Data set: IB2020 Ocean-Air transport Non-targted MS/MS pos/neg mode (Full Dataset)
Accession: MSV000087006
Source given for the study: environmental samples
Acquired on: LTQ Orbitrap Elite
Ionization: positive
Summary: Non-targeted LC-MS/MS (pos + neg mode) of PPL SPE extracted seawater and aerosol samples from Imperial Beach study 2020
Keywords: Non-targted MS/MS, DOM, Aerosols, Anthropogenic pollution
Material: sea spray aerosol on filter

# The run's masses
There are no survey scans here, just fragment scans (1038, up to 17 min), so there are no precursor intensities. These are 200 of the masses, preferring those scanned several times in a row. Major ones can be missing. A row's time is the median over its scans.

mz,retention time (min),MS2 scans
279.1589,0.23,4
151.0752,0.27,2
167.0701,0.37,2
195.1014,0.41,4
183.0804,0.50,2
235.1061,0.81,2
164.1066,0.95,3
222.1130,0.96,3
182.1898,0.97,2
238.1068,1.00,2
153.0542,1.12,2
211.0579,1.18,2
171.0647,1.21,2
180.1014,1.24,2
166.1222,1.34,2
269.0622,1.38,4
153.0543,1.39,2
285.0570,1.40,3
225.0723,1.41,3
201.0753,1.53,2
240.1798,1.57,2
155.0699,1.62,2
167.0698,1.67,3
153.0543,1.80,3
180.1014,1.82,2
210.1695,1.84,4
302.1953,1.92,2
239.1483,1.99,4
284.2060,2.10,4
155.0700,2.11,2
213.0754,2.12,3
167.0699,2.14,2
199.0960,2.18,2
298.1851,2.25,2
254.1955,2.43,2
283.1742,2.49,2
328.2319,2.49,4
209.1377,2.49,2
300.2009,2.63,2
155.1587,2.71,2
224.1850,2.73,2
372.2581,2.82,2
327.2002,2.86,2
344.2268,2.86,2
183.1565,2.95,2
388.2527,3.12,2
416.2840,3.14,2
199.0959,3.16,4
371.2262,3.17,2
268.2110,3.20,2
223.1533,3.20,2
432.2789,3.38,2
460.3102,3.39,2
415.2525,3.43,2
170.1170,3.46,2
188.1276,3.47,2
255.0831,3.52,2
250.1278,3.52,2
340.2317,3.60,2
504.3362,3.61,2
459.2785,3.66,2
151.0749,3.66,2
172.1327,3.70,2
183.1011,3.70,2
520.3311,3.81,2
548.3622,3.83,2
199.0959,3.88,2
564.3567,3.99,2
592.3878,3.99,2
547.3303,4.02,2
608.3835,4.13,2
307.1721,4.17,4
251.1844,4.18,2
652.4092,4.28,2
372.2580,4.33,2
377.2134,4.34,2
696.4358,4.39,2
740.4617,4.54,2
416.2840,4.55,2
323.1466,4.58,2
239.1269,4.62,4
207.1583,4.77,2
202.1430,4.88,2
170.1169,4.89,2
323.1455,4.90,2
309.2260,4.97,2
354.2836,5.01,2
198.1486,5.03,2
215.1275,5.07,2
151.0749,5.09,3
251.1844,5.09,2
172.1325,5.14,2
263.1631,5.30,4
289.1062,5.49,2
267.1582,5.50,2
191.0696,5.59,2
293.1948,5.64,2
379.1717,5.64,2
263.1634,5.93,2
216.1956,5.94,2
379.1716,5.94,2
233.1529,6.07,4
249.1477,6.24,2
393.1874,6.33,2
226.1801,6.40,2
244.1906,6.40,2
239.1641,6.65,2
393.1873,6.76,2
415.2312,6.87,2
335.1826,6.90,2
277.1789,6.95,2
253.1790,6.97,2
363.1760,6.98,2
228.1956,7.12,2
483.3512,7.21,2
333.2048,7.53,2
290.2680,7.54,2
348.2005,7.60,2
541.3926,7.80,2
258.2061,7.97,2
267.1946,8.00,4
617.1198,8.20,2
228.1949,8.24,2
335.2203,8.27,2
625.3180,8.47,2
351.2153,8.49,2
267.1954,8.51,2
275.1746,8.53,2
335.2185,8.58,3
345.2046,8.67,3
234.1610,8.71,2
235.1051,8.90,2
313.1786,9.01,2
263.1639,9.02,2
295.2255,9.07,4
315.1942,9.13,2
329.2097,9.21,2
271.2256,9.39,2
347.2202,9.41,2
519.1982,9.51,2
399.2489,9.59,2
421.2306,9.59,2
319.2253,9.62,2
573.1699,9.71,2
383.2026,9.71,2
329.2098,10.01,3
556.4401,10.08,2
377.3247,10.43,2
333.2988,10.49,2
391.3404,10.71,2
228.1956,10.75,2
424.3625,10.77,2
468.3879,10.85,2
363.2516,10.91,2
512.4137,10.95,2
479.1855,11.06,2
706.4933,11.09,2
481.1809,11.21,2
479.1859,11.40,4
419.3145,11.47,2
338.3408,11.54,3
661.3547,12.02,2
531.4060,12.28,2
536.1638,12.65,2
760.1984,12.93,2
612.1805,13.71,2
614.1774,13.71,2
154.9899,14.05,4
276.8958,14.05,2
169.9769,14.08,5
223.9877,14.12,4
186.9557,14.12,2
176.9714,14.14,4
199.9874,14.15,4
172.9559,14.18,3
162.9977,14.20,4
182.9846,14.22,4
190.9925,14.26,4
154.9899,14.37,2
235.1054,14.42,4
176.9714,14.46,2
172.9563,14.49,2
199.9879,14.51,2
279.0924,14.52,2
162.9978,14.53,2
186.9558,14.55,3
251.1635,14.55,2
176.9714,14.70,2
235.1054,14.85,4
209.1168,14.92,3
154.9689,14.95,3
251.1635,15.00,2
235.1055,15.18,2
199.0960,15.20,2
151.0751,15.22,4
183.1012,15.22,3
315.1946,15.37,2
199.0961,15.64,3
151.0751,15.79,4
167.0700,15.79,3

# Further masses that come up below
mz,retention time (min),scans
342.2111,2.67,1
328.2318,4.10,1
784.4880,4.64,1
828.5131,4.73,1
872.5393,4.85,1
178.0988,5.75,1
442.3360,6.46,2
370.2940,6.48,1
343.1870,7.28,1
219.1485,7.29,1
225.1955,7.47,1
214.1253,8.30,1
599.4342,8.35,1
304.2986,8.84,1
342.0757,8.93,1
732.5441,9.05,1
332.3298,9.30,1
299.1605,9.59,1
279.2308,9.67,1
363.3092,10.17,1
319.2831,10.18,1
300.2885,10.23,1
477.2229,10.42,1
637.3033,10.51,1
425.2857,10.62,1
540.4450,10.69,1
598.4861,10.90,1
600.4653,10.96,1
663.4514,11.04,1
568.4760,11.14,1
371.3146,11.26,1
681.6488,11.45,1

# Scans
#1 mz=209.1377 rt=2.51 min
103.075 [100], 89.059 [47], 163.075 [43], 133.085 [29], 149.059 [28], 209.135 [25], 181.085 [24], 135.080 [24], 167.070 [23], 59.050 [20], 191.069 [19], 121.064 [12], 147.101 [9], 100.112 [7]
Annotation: Likely COCCOCCOCCOCCO (C9H20O5, [M+H]+). Likely class: Organooxygen compounds.
Ranked candidates for C9H20O5 [M+H]+: 0.71 COCCOCCOCCOCCO; 0.29 not listed
Peaks: m/z 59.050 C3H7O+ (loss of C6H14O4); m/z 89.059 C4H9O2+ (loss of C5H12O3); m/z 103.075 C5H11O2+ (*CCOCCOC); m/z 121.064 C8H9O+; m/z 133.085 C6H13O3+ (loss of C3H8O2); m/z 147.101 C7H15O3+ (*CCOCCOCCOC); m/z 209.135 precursor

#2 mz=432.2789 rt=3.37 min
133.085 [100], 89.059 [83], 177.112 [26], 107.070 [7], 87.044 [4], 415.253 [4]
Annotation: Likely Nonaethylene glycol, OCCOCCOCCOCCOCCOCCOCCOCCOCCO (C18H38O10, [M+NH4]+). Likely class: Organooxygen compounds.
Ranked candidates for C18H38O10 [M+NH4]+: 0.88 Nonaethylene glycol, OCCOCCOCCOCCOCCOCCOCCOCCOCCO; 0.12 not listed
Peaks: m/z 87.044 C4H7O2+; m/z 89.059 C4H9O2+ (*CCOCCO); m/z 107.070 C4H11O3+ (*OCCOCCO); m/z 133.085 C6H13O3+ (*CCOCCOCCO); m/z 177.112 C8H17O4+ (*CCOCCOCCOCCO); m/z 415.253 C18H39O10+ (loss of NH3)

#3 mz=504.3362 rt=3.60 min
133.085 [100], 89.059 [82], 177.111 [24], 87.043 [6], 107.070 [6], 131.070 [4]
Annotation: [M+NH4]+ of C22H46O11; best candidate, uncertain: CCOCCOCCOCCOCCOCCOCCOCCOCCOCCOCCO.
Ranked candidates for C22H46O11 [M+NH4]+: 0.64 CCOCCOCCOCCOCCOCCOCCOCCOCCOCCOCCO; 0.03 OCCOCCOCCOCCOCCCCOCCOCCOCCOCCOCCO; 0.33 not listed
Peaks: m/z 87.043 C4H7O2+; m/z 89.059 C4H9O2+; m/z 107.070 C4H11O3+; m/z 131.070 C6H11O3+; m/z 133.085 C6H13O3+; m/z 177.111 C8H17O4+

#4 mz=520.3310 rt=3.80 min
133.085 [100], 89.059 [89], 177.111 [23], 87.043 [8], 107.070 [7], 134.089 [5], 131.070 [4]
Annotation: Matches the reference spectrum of undecaethylene glycol. Formula C22H46O12, ion [M+NH4]+, structure OCCOCCOCCOCCOCCOCCOCCOCCOCCOCCOCCO. No standard was run, so an isomer is possible.
Peaks: m/z 87.043 C4H7O2+; m/z 89.059 C4H9O2+ (*CCOCCO); m/z 131.070 C6H11O3+; m/z 133.085 C6H13O3+ (*CCOCCOCCO); m/z 177.111 C8H17O4+ (*CCOCCOCCOCCO)

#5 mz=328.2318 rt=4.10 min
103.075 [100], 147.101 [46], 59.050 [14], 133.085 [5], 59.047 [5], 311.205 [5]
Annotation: [M+NH4]+ of C14H30O7; a weak lead is COCCOCCOCCOCCOCCOCCOC or something close to it. Likely class: Organooxygen compounds.
Ranked candidates for C14H30O7 [M+NH4]+: 0.32 COCCOCCOCCOCCOCCOCCOC; 0.06 COCCOCCOCCOCCCOCCOCCO; 0.05 OCCOCCOCCCOCCCOCCOCCO; 0.57 not listed
Peaks: m/z 59.050 C3H7O+; m/z 103.075 C5H11O2+; m/z 133.085 C6H13O3+; m/z 147.101 C7H15O3+; m/z 311.205 C14H31O7+ (loss of NH3)

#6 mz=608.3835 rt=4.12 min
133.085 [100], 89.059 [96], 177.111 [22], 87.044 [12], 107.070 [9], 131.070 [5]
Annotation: Tentative: HO-PEG13-OH (C26H54O14, [M+NH4]+), OCCOCCOCCOCCOCCOCCOCCOCCOCCOCCOCCOCCOCCO, or a close isomer.
Peaks: m/z 87.044 C4H7O2+; m/z 89.059 C4H9O2+; m/z 133.085 C6H13O3+; m/z 177.111 C8H17O4+

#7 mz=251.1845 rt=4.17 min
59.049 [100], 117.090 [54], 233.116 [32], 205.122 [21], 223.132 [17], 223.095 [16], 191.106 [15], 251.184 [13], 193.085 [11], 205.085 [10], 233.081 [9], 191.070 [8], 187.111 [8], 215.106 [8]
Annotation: [M+H]+ of C12H26O5; a weak lead is Tetrapropylene glycol, CC(O)COC(C)COC(C)COC(C)CO or something close to it. Likely class: Organooxygen compounds.
Ranked candidates for C12H26O5 [M+H]+: 0.26 Tetrapropylene glycol, CC(O)COC(C)COC(C)COC(C)CO; 0.11 CC(O)COCC(C)OC(C)COCC(C)O; 0.63 not listed
Peaks: m/z 59.049 C3H7O+ (loss of C9H20O4); m/z 117.090 C6H13O2+ (loss of C6H14O3); m/z 251.184 precursor

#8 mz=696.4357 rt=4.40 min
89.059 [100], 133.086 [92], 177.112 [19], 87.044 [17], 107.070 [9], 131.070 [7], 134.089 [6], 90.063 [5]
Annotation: Likely HO-PEG15-OH, OCCOCCOCCOCCOCCOCCOCCOCCOCCOCCOCCOCCOCCOCCOCCO (C30H62O16, [M+NH4]+).
Ranked candidates for C30H62O16 [M+NH4]+: 0.89 HO-PEG15-OH, OCCOCCOCCOCCOCCOCCOCCOCCOCCOCCOCCOCCOCCOCCOCCO; 0.11 not listed
Peaks: m/z 87.044 C4H7O2+; m/z 89.059 C4H9O2+ (*CCOCCO); m/z 107.070 C4H11O3+ (*OCCOCCO); m/z 131.070 C6H11O3+; m/z 133.086 C6H13O3+ (*CCOCCOCCO); m/z 177.112 C8H17O4+ (*CCOCCOCCOCCO)

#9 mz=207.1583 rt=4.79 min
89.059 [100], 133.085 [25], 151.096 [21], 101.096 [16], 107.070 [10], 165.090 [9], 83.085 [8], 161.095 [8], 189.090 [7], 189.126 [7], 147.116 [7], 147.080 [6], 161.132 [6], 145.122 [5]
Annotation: [M+H]+ of C10H22O4; best candidate, uncertain: Triethylene glycol monobutyl ether, CCCCOCCOCCOCCO. Likely class: Organooxygen compounds.
Ranked candidates for C10H22O4 [M+H]+: 0.64 Triethylene glycol monobutyl ether, CCCCOCCOCCOCCO; 0.36 not listed
Peaks: m/z 83.085 C6H11+; m/z 89.059 C4H9O2+ (loss of C6H14O2); m/z 101.096 C6H13O+ (loss of C4H10O3); m/z 107.070 C4H11O3+ (loss of C6H12O); m/z 133.085 C6H13O3+ (loss of C4H10O); m/z 145.122 C8H17O2+ (loss of C2H6O2); m/z 151.096 C6H15O4+ (loss of C4H8)

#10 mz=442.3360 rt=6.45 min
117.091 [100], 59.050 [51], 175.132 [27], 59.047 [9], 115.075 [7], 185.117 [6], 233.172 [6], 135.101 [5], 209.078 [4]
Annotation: [M+NH4]+ of C21H44O8; probably PPG (7), CC(O)COC(C)COC(C)COC(C)COC(C)COC(C)COC(C)CO or a near isomer. Likely class: Organooxygen compounds.
Ranked candidates for C21H44O8 [M+NH4]+: 0.49 PPG (7), CC(O)COC(C)COC(C)COC(C)COC(C)COC(C)COC(C)CO; 0.06 CC(O)COCC(C)OCC(C)OCC(C)OCC(C)OCC(C)OCC(C)O; 0.45 not listed
Peaks: m/z 59.050 C3H7O+; m/z 115.075 C6H11O2+; m/z 117.091 C6H13O2+; m/z 135.101 C6H15O3+; m/z 175.132 C9H19O3+; m/z 185.117 C10H17O3+

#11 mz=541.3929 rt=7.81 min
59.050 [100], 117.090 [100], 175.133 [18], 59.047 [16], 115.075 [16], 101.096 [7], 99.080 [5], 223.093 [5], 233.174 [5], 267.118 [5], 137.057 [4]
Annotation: Likely PPG (9), CC(O)COC(C)COC(C)COC(C)COC(C)COC(C)COC(C)COC(C)COC(C)CO (C27H56O10, [M+H]+). Likely class: Organooxygen compounds.
Ranked candidates for C27H56O10 [M+H]+: 0.77 PPG (9), CC(O)COC(C)COC(C)COC(C)COC(C)COC(C)COC(C)COC(C)COC(C)CO; 0.23 not listed
Peaks: m/z 59.050 C3H7O+; m/z 99.080 C6H11O+; m/z 101.096 C6H13O+; m/z 115.075 C6H11O2+; m/z 117.090 C6H13O2+; m/z 175.133 C9H19O3+; m/z 233.174 C12H25O4+

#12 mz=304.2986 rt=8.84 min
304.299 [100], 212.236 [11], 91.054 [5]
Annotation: [M]+ of C21H38N: Benzododecinium, CCCCCCCCCCCC[N+](C)(C)Cc1ccccc1, or an isomer much like it.
Peaks: m/z 91.054 C7H7+; m/z 212.236 C14H30N+ (loss of C7H8); m/z 304.299 precursor

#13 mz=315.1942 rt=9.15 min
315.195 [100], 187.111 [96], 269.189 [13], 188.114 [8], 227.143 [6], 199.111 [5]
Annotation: [M+H]+ of 1,4a-dimethyl-9-oxo-7-propan-2-yl-3,4,10,10a-tetrahydro-2H-phenanthrene-1-carboxylic acid (C20H26O3); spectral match. CC(C)c1ccc2c(c1)C(=O)CC1C(C)(C(=O)O)CCCC21C.
Peaks: m/z 187.111 C13H15O+ (loss of C7H12O2); m/z 199.111 C14H15O+ (loss of C6H12O2); m/z 227.143 C16H19O+ (loss of C4H8O2); m/z 269.189 C19H25O+ (loss of CH2O2); m/z 315.195 precursor

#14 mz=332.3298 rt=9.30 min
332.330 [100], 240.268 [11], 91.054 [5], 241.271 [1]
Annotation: [M]+ of C23H42N: Benzyl-dimethyl-tetradecylammonium, CCCCCCCCCCCCCC[N+](C)(C)Cc1ccccc1, or an isomer much like it. Likely class: Benzene and substituted derivatives.
Peaks: m/z 91.054 C7H7+; m/z 240.268 C16H34N+ (loss of C7H8); m/z 332.330 precursor

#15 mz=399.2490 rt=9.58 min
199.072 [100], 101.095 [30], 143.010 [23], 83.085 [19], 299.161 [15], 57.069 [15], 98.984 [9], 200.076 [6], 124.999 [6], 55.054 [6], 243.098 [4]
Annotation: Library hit: Tri(butoxyethyl)phosphate; C18H39O7P; [M+H]+; CCCCOCCOP(=O)(OCCOCCCC)OCCOCCCC. Isomers are not excluded. (Organic acids and derivatives > Organic phosphoric acids and derivatives).
Peaks: m/z 57.069 C4H9+; m/z 83.085 C6H11+; m/z 98.984 H4O4P+; m/z 101.095 C6H13O+; m/z 124.999 C2H6O4P+; m/z 143.010 C2H8O5P+; m/z 199.072 C6H16O5P+; m/z 243.098 C8H20O6P+ (loss of C10H20O); m/z 299.161 C12H28O6P+ (loss of C6H12O)

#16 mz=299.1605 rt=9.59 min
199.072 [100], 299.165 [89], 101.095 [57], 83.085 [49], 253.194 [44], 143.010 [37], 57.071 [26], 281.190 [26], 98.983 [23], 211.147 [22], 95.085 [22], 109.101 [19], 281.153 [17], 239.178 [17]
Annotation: [M+H]+ of C12H27O6P; best candidate, uncertain: Bis(2-butoxyethyl) hydrogen phosphate, CCCCOCCOP(=O)(O)OCCOCCCC. Likely class: Organic phosphoric acids and derivatives.
Ranked candidates for C12H27O6P [M+H]+: 0.67 Bis(2-butoxyethyl) hydrogen phosphate, CCCCOCCOP(=O)(O)OCCOCCCC; 0.33 not listed
Peaks: m/z 57.071 C4H9+; m/z 83.085 C6H11+; m/z 95.085 C7H11+; m/z 98.983 H4O4P+; m/z 101.095 C6H13O+ (loss of C6H15O5P); m/z 109.101 C8H13+; m/z 143.010 C2H8O5P+ (loss of C10H20O); m/z 199.072 C6H16O5P+ (loss of C6H12O)

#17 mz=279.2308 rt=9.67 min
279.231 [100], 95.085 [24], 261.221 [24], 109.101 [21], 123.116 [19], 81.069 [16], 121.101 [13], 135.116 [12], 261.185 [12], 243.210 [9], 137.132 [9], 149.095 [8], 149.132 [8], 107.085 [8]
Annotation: Tentative: FA 18:3 (C18H30O2, [M+H]+).
Peaks: m/z 81.069 C6H9+ (loss of C12H22O2); m/z 95.085 C7H11+ (loss of C11H20O2); m/z 107.085 C8H11+ (loss of C10H20O2); m/z 109.101 C8H13+ (loss of C10H18O2); m/z 121.101 C9H13+ (loss of C9H18O2); m/z 123.116 C9H15+ (loss of C9H16O2); m/z 135.116 C10H15+ (loss of C8H16O2); m/z 137.132 C10H17+ (loss of C8H14O2); m/z 149.095 C10H13O+ (loss of C8H18O); m/z 149.132 C11H17+ (loss of C7H14O2); m/z 243.210 C18H27+ (loss of 2 H2O); m/z 261.221 C18H29O+ (loss of H2O); m/z 279.231 precursor

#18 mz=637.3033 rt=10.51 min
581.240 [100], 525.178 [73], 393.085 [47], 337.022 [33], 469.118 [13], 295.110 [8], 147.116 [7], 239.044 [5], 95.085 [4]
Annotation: [M+H]+ of C33H50O8P2; best candidate, uncertain: CC(C)(C)c1ccc(OP2(=O)OCC3(CO2)COP(=O)(Oc2ccc(C(C)(C)C)cc2C(C)(C)C)OC3)c(C(C)(C)C)c1. A better scan would help confirm this.
Ranked candidates for C33H50O8P2 [M+H]+: 0.60 CC(C)(C)c1ccc(OP2(=O)OCC3(CO2)COP(=O)(Oc2ccc(C(C)(C)C)cc2C(C)(C)C)OC3)c(C(C)(C)C)c1; 0.40 not listed
Peaks: m/z 95.085 C7H11+; m/z 147.116 C11H15+; m/z 239.044 C4H17O7P2+; m/z 295.110 C22H15O+; m/z 337.022 C11H15O8P2+; m/z 393.085 C15H23O8P2+; m/z 525.178 C25H35O8P2+ (loss of C8H16); m/z 581.240 C29H43O8P2+ (loss of C4H8)

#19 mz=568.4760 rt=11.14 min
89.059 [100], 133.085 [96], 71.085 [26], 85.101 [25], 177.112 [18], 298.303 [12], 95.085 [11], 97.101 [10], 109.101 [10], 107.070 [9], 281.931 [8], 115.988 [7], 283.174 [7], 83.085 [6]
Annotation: [M+NH4]+ of C30H62O8; a weak lead is CCCCCCCCCCCCCCCCOCCOCCOCCOCCOCCOCCOCCO or something close to it.
Peaks: m/z 71.085 C5H11+; m/z 83.085 C6H11+; m/z 85.101 C6H13+; m/z 95.085 C7H11+; m/z 97.101 C7H13+; m/z 107.070 C4H11O3+; m/z 109.101 C8H13+; m/z 283.174 C12H27O7+

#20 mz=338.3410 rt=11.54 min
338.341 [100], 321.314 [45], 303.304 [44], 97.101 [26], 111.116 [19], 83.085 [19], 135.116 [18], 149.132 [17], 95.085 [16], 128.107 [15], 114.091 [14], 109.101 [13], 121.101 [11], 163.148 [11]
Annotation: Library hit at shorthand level: FA 22:1 amide | C22H43NO | [M+H]+.
Peaks: m/z 83.085 C6H11+; m/z 95.085 C7H11+; m/z 97.101 C7H13+; m/z 109.101 C8H13+; m/z 111.116 C8H15+; m/z 114.091 C6H12NO+; m/z 121.101 C9H13+; m/z 128.107 C7H14NO+; m/z 135.116 C10H15+; m/z 149.132 C11H17+; m/z 163.148 C12H19+; m/z 303.304 C22H39+ (loss of H2O + NH3); m/z 321.314 C22H41O+ (loss of NH3); m/z 338.341 precursor

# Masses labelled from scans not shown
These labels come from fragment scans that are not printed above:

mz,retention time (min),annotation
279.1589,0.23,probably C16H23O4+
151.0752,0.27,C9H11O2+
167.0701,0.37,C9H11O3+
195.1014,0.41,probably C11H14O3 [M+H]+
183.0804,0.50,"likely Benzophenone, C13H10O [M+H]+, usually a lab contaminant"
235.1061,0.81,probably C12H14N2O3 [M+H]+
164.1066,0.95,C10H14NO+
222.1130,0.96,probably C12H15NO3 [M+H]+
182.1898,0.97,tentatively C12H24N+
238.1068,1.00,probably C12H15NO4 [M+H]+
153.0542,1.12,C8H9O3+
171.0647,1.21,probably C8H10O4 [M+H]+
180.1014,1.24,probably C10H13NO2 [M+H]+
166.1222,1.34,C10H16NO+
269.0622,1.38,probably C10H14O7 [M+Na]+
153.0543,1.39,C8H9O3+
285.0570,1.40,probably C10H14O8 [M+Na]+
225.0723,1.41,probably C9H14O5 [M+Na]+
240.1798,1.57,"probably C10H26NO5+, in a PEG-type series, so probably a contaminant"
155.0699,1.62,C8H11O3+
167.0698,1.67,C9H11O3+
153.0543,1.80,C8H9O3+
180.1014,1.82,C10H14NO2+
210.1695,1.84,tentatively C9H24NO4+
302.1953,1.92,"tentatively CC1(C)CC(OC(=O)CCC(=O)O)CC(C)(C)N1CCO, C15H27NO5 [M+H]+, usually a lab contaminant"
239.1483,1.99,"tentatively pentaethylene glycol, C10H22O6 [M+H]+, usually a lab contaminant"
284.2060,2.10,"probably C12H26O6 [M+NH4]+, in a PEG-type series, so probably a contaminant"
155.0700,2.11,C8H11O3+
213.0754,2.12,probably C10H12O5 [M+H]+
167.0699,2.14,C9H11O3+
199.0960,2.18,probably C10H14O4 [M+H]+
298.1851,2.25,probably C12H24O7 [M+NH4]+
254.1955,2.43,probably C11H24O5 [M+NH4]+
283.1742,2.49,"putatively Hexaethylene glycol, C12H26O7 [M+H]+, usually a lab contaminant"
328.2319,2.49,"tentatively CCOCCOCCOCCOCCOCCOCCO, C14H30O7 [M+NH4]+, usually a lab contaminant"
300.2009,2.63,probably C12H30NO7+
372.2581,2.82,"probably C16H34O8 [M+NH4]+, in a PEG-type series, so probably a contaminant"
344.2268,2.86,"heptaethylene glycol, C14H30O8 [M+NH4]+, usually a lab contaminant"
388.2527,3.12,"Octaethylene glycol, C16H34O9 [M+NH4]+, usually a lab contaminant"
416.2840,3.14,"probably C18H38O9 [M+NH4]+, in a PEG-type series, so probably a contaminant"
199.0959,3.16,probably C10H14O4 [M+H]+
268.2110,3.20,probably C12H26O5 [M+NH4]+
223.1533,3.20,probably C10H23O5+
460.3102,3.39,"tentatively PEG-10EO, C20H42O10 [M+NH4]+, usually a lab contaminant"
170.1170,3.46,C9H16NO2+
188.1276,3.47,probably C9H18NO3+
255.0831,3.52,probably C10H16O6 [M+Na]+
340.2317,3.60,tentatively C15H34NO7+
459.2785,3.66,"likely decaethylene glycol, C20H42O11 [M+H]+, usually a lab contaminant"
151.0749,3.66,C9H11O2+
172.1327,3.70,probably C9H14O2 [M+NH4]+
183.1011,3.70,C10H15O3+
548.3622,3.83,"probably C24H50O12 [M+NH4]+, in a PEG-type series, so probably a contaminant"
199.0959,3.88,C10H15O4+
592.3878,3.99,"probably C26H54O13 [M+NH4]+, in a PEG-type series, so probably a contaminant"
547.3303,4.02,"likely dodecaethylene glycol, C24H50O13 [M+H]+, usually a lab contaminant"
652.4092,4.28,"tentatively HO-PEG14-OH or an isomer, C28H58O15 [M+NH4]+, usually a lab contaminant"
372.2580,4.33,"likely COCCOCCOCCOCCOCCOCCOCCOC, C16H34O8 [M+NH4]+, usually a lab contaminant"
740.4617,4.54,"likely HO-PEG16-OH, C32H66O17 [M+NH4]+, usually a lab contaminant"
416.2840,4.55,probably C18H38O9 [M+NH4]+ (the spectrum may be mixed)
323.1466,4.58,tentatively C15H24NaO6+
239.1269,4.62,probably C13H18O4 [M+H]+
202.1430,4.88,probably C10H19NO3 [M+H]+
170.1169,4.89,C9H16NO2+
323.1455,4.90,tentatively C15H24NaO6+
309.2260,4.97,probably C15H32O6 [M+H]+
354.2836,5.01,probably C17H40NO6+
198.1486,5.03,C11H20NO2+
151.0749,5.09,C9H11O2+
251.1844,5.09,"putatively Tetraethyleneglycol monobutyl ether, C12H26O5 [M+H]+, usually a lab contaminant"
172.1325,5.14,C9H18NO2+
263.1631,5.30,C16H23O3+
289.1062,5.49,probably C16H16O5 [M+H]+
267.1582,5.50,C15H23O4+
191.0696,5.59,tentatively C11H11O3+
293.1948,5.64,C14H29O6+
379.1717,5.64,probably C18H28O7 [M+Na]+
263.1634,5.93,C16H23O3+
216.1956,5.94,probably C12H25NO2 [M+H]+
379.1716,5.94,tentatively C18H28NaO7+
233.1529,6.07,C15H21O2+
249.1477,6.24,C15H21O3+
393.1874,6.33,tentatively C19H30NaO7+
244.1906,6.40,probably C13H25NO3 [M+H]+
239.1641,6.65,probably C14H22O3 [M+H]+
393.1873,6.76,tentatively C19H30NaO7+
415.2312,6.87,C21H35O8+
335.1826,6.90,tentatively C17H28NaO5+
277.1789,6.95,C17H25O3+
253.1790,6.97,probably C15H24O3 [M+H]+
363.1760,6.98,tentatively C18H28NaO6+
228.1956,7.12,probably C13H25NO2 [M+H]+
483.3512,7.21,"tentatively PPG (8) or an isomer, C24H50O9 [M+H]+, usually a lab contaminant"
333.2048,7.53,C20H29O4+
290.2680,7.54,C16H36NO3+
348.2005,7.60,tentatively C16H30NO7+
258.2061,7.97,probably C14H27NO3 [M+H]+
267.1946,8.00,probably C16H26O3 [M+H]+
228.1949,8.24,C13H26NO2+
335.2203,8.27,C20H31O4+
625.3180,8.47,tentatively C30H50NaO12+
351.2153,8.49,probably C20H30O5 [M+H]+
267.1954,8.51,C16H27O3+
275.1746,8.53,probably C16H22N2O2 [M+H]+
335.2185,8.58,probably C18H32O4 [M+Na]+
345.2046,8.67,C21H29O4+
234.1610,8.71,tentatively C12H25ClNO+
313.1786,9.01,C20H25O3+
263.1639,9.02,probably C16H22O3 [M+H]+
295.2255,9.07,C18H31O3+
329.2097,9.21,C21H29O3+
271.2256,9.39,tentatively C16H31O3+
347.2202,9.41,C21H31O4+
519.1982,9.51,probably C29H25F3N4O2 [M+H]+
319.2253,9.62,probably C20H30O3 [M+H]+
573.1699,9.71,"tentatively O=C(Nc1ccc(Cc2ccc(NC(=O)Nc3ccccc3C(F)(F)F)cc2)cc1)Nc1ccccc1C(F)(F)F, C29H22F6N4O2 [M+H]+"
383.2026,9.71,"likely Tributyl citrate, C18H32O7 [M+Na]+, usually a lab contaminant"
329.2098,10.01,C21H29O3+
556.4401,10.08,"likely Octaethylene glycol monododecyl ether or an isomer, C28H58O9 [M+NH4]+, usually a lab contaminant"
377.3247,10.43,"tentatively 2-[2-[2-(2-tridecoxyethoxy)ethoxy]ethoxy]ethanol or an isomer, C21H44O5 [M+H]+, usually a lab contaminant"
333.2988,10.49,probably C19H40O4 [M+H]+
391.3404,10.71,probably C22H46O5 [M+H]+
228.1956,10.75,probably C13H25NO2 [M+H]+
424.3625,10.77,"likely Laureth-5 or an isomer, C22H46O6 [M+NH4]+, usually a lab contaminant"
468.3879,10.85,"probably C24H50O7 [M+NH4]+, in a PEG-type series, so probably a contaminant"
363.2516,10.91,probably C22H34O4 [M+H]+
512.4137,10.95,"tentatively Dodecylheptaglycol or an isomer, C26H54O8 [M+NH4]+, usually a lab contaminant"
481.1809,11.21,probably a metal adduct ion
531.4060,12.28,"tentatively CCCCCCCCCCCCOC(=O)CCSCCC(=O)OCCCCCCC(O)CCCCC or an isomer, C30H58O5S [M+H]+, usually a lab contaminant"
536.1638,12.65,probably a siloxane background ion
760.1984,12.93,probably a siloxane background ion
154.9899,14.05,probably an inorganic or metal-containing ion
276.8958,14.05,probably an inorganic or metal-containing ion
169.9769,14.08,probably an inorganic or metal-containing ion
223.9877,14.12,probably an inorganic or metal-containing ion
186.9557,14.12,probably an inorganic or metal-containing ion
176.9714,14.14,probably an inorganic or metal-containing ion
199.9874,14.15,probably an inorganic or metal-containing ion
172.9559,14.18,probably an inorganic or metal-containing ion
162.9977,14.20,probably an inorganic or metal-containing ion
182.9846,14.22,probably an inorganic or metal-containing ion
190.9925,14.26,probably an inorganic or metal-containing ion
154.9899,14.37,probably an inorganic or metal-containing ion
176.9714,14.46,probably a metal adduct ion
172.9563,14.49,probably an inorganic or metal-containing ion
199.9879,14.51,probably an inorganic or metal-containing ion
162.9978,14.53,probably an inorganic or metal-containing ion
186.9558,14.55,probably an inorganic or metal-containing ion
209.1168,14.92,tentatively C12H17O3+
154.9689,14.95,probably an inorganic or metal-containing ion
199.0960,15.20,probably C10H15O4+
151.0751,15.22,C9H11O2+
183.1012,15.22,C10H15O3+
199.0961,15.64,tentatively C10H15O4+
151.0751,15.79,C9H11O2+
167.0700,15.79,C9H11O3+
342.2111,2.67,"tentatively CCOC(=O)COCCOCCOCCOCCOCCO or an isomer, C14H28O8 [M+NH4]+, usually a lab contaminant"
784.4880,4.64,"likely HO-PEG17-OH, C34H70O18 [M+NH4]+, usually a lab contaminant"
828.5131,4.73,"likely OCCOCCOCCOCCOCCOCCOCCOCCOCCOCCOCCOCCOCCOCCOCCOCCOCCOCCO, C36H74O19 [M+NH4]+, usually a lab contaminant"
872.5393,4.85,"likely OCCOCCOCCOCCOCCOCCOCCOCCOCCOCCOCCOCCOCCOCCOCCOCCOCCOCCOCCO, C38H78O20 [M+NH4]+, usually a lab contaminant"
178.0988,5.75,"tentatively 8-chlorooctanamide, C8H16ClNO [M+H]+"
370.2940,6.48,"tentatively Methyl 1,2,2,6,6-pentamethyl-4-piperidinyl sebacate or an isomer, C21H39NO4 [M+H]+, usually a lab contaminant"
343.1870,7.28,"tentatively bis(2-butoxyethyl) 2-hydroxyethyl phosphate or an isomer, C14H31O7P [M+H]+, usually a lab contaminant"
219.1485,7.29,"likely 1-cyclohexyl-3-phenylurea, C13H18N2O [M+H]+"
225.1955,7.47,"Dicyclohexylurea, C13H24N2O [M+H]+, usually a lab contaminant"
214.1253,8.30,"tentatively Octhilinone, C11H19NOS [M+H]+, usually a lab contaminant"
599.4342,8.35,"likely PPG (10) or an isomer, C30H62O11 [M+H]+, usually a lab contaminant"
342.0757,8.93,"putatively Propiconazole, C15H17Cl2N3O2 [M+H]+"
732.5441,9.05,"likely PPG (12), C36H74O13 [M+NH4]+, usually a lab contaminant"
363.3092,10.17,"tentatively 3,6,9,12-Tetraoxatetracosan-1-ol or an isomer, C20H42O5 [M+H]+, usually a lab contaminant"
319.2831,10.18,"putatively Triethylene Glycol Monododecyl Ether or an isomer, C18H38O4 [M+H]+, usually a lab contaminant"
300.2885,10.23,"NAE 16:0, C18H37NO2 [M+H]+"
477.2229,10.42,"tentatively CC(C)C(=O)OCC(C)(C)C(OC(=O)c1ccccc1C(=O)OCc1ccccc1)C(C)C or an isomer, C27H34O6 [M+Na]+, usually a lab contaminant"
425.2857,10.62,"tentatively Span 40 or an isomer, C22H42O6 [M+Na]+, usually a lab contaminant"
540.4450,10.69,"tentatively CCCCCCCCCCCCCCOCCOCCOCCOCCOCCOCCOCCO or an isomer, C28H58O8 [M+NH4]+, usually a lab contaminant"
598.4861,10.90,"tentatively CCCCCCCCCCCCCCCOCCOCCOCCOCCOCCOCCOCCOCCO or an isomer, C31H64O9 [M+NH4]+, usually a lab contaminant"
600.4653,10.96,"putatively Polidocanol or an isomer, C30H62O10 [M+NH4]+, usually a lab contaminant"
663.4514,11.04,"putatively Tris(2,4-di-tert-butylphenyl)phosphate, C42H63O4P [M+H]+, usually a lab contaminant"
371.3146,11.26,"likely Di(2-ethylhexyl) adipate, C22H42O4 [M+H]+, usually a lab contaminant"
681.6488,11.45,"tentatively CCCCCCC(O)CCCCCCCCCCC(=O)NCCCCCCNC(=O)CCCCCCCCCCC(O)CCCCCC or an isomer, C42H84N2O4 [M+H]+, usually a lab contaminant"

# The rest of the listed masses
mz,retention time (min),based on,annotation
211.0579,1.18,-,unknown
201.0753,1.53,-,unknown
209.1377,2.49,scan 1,"likely COCCOCCOCCOCCO, C9H20O5 [M+H]+, usually a lab contaminant"
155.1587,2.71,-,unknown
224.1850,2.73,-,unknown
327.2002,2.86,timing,"probably [M+H]+ of the molecule that gives 344.2268 (heptaethylene glycol), usually a lab contaminant"
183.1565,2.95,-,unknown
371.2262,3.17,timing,"probably [M+H]+ of the molecule that gives 388.2527 (Octaethylene glycol), usually a lab contaminant"
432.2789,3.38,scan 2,"likely Nonaethylene glycol, C18H38O10 [M+NH4]+, usually a lab contaminant"
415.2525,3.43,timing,"probably [M+H]+ of the molecule that gives 432.2789 (likely Nonaethylene glycol), usually a lab contaminant"
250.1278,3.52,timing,probably [M+NH4]+ of the molecule that gives 255.0831 (C10H16O6)
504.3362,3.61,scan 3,"tentatively CCOCCOCCOCCOCCOCCOCCOCCOCCOCCOCCO, C22H46O11 [M+NH4]+, usually a lab contaminant"
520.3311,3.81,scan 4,"putatively undecaethylene glycol, C22H46O12 [M+NH4]+, usually a lab contaminant"
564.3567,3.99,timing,"probably [M+NH4]+ of the molecule that gives 547.3303 (likely dodecaethylene glycol), usually a lab contaminant"
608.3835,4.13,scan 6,"tentatively HO-PEG13-OH or an isomer, C26H54O14 [M+NH4]+, usually a lab contaminant"
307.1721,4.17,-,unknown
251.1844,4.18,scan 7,"tentatively Tetrapropylene glycol or an isomer, C12H26O5 [M+H]+, usually a lab contaminant"
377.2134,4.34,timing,"probably [M+Na]+ of the molecule that gives 372.2580 (likely COCCOCCOCCOCCOCCOCCOCCOC), usually a lab contaminant"
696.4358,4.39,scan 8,"likely HO-PEG15-OH, C30H62O16 [M+NH4]+, usually a lab contaminant"
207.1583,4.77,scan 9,"tentatively Triethylene glycol monobutyl ether, C10H22O4 [M+H]+, usually a lab contaminant"
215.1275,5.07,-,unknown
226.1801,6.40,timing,probably [M+H-H2O]+ of the molecule that gives 244.1906 (C13H25NO3)
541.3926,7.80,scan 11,"likely PPG (9), C27H56O10 [M+H]+, usually a lab contaminant"
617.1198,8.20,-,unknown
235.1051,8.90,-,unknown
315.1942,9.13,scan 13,"putatively 1,4a-dimethyl-9-oxo-7-propan-2-yl-3,4,10,10a-tetrahydro-2H-phenanthrene-1-carboxylic acid, C20H26O3 [M+H]+"
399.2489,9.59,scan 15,"putatively Tri(butoxyethyl)phosphate, C18H39O7P [M+H]+, usually a lab contaminant"
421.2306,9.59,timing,"probably [M+Na]+ of the molecule that gives 399.2489 (putatively Tri(butoxyethyl)phosphate), usually a lab contaminant"
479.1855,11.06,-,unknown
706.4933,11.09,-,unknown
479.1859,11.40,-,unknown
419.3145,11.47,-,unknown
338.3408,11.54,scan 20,"putatively FA 22:1 amide, C22H43NO [M+H]+, usually a lab contaminant"
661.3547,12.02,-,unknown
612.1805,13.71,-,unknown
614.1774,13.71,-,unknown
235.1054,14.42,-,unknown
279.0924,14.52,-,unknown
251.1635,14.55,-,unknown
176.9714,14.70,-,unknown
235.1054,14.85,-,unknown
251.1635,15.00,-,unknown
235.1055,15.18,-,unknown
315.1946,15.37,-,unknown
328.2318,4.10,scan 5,"tentatively COCCOCCOCCOCCOCCOCCOC or an isomer, C14H30O7 [M+NH4]+, usually a lab contaminant"
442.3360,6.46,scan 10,"likely PPG (7) or an isomer, C21H44O8 [M+NH4]+, usually a lab contaminant"
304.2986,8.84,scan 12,"Benzododecinium or an isomer, C21H38N [M]+, usually a lab contaminant"
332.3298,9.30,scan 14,"Benzyl-dimethyl-tetradecylammonium or an isomer, C23H42N [M]+, usually a lab contaminant"
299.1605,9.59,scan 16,"tentatively Bis(2-butoxyethyl) hydrogen phosphate, C12H27O6P [M+H]+, usually a lab contaminant"
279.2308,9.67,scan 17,"tentatively FA 18:3 or an isomer, C18H30O2 [M+H]+"
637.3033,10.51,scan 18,"tentatively CC(C)(C)c1ccc(OP2(=O)OCC3(CO2)COP(=O)(Oc2ccc(C(C)(C)C)cc2C(C)(C)C)OC3)c(C(C)(C)C)c1, C33H50O8P2 [M+H]+, usually a lab contaminant"
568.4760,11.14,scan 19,"tentatively CCCCCCCCCCCCCCCCOCCOCCOCCOCCOCCOCCOCCO or an isomer, C30H62O8 [M+NH4]+, usually a lab contaminant"

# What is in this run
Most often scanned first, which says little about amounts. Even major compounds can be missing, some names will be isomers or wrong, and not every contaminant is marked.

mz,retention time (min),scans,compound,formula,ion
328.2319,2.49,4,"tentatively CCOCCOCCOCCOCCOCCOCCO, usually a lab contaminant",C14H30O7,[M+NH4]+
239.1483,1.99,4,"tentatively pentaethylene glycol, usually a lab contaminant",C10H22O6,[M+H]+
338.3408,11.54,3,"putatively FA 22:1 amide, usually a lab contaminant",C22H43NO,[M+H]+
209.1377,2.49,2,"likely COCCOCCOCCOCCO, usually a lab contaminant",C9H20O5,[M+H]+
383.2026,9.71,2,"likely Tributyl citrate, usually a lab contaminant",C18H32O7,[M+Na]+
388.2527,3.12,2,"Octaethylene glycol, usually a lab contaminant",C16H34O9,[M+NH4]+
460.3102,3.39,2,"tentatively PEG-10EO, usually a lab contaminant",C20H42O10,[M+NH4]+
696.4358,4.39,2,"likely HO-PEG15-OH, usually a lab contaminant",C30H62O16,[M+NH4]+
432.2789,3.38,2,"likely Nonaethylene glycol, usually a lab contaminant",C18H38O10,[M+NH4]+
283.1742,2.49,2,"putatively Hexaethylene glycol, usually a lab contaminant",C12H26O7,[M+H]+
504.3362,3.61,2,"tentatively CCOCCOCCOCCOCCOCCOCCOCCOCCOCCOCCO, usually a lab contaminant",C22H46O11,[M+NH4]+
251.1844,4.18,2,"tentatively Tetrapropylene glycol or an isomer, usually a lab contaminant",C12H26O5,[M+H]+
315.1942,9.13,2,"putatively 1,4a-dimethyl-9-oxo-7-propan-2-yl-3,4,10,10a-tetrahydro-2H-phenanthrene-1-carboxylic acid",C20H26O3,[M+H]+
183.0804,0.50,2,"likely Benzophenone, usually a lab contaminant",C13H10O,[M+H]+
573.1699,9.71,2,tentatively O=C(Nc1ccc(Cc2ccc(NC(=O)Nc3ccccc3C(F)(F)F)cc2)cc1)Nc1ccccc1C(F)(F)F,C29H22F6N4O2,[M+H]+
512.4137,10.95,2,"tentatively Dodecylheptaglycol or an isomer, usually a lab contaminant",C26H54O8,[M+NH4]+
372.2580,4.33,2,"likely COCCOCCOCCOCCOCCOCCOCCOC, usually a lab contaminant",C16H34O8,[M+NH4]+
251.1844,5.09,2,"putatively Tetraethyleneglycol monobutyl ether, usually a lab contaminant",C12H26O5,[M+H]+
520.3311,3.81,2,"putatively undecaethylene glycol, usually a lab contaminant",C22H46O12,[M+NH4]+
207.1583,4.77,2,"tentatively Triethylene glycol monobutyl ether, usually a lab contaminant",C10H22O4,[M+H]+
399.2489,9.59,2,"putatively Tri(butoxyethyl)phosphate, usually a lab contaminant",C18H39O7P,[M+H]+
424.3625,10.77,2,"likely Laureth-5 or an isomer, usually a lab contaminant",C22H46O6,[M+NH4]+
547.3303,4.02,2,"likely dodecaethylene glycol, usually a lab contaminant",C24H50O13,[M+H]+
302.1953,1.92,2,"tentatively CC1(C)CC(OC(=O)CCC(=O)O)CC(C)(C)N1CCO, usually a lab contaminant",C15H27NO5,[M+H]+
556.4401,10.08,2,"likely Octaethylene glycol monododecyl ether or an isomer, usually a lab contaminant",C28H58O9,[M+NH4]+
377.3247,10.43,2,"tentatively 2-[2-[2-(2-tridecoxyethoxy)ethoxy]ethoxy]ethanol or an isomer, usually a lab contaminant",C21H44O5,[M+H]+
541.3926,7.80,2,"likely PPG (9), usually a lab contaminant",C27H56O10,[M+H]+
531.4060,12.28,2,"tentatively CCCCCCCCCCCCOC(=O)CCSCCC(=O)OCCCCCCC(O)CCCCC or an isomer, usually a lab contaminant",C30H58O5S,[M+H]+
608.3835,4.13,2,"tentatively HO-PEG13-OH or an isomer, usually a lab contaminant",C26H54O14,[M+NH4]+
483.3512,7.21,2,"tentatively PPG (8) or an isomer, usually a lab contaminant",C24H50O9,[M+H]+
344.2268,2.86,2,"heptaethylene glycol, usually a lab contaminant",C14H30O8,[M+NH4]+
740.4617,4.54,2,"likely HO-PEG16-OH, usually a lab contaminant",C32H66O17,[M+NH4]+
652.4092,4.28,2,"tentatively HO-PEG14-OH or an isomer, usually a lab contaminant",C28H58O15,[M+NH4]+
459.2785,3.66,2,"likely decaethylene glycol, usually a lab contaminant",C20H42O11,[M+H]+
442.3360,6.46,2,"likely PPG (7) or an isomer, usually a lab contaminant",C21H44O8,[M+NH4]+
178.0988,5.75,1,tentatively 8-chlorooctanamide,C8H16ClNO,[M+H]+
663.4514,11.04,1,"putatively Tris(2,4-di-tert-butylphenyl)phosphate, usually a lab contaminant",C42H63O4P,[M+H]+
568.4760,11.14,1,"tentatively CCCCCCCCCCCCCCCCOCCOCCOCCOCCOCCOCCOCCO or an isomer, usually a lab contaminant",C30H62O8,[M+NH4]+
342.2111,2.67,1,"tentatively CCOC(=O)COCCOCCOCCOCCOCCO or an isomer, usually a lab contaminant",C14H28O8,[M+NH4]+
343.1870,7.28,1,"tentatively bis(2-butoxyethyl) 2-hydroxyethyl phosphate or an isomer, usually a lab contaminant",C14H31O7P,[M+H]+
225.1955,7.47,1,"Dicyclohexylurea, usually a lab contaminant",C13H24N2O,[M+H]+
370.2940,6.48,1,"tentatively Methyl 1,2,2,6,6-pentamethyl-4-piperidinyl sebacate or an isomer, usually a lab contaminant",C21H39NO4,[M+H]+
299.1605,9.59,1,"tentatively Bis(2-butoxyethyl) hydrogen phosphate, usually a lab contaminant",C12H27O6P,[M+H]+
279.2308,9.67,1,tentatively FA 18:3 or an isomer,C18H30O2,[M+H]+
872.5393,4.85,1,"likely OCCOCCOCCOCCOCCOCCOCCOCCOCCOCCOCCOCCOCCOCCOCCOCCOCCOCCOCCO, usually a lab contaminant",C38H78O20,[M+NH4]+
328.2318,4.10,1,"tentatively COCCOCCOCCOCCOCCOCCOC or an isomer, usually a lab contaminant",C14H30O7,[M+NH4]+
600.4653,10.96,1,"putatively Polidocanol or an isomer, usually a lab contaminant",C30H62O10,[M+NH4]+
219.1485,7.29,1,likely 1-cyclohexyl-3-phenylurea,C13H18N2O,[M+H]+
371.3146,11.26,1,"likely Di(2-ethylhexyl) adipate, usually a lab contaminant",C22H42O4,[M+H]+
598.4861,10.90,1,"tentatively CCCCCCCCCCCCCCCOCCOCCOCCOCCOCCOCCOCCOCCO or an isomer, usually a lab contaminant",C31H64O9,[M+NH4]+
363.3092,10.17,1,"tentatively 3,6,9,12-Tetraoxatetracosan-1-ol or an isomer, usually a lab contaminant",C20H42O5,[M+H]+
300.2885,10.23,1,NAE 16:0,C18H37NO2,[M+H]+
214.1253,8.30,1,"tentatively Octhilinone, usually a lab contaminant",C11H19NOS,[M+H]+
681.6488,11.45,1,"tentatively CCCCCCC(O)CCCCCCCCCCC(=O)NCCCCCCNC(=O)CCCCCCCCCCC(O)CCCCCC or an isomer, usually a lab contaminant",C42H84N2O4,[M+H]+
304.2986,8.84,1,"Benzododecinium or an isomer, usually a lab contaminant",C21H38N,[M]+
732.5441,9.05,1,"likely PPG (12), usually a lab contaminant",C36H74O13,[M+NH4]+
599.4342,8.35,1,"likely PPG (10) or an isomer, usually a lab contaminant",C30H62O11,[M+H]+
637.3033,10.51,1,"tentatively CC(C)(C)c1ccc(OP2(=O)OCC3(CO2)COP(=O)(Oc2ccc(C(C)(C)C)cc2C(C)(C)C)OC3)c(C(C)(C)C)c1, usually a lab contaminant",C33H50O8P2,[M+H]+
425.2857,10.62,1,"tentatively Span 40 or an isomer, usually a lab contaminant",C22H42O6,[M+Na]+
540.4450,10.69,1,"tentatively CCCCCCCCCCCCCCOCCOCCOCCOCCOCCOCCOCCO or an isomer, usually a lab contaminant",C28H58O8,[M+NH4]+
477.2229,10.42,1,"tentatively CC(C)C(=O)OCC(C)(C)C(OC(=O)c1ccccc1C(=O)OCc1ccccc1)C(C)C or an isomer, usually a lab contaminant",C27H34O6,[M+Na]+
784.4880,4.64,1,"likely HO-PEG17-OH, usually a lab contaminant",C34H70O18,[M+NH4]+
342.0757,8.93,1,putatively Propiconazole,C15H17Cl2N3O2,[M+H]+
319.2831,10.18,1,"putatively Triethylene Glycol Monododecyl Ether or an isomer, usually a lab contaminant",C18H38O4,[M+H]+
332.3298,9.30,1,"Benzyl-dimethyl-tetradecylammonium or an isomer, usually a lab contaminant",C23H42N,[M]+
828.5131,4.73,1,"likely OCCOCCOCCOCCOCCOCCOCCOCCOCCOCCOCCOCCOCCOCCOCCOCCOCCOCCO, usually a lab contaminant",C36H74O19,[M+NH4]+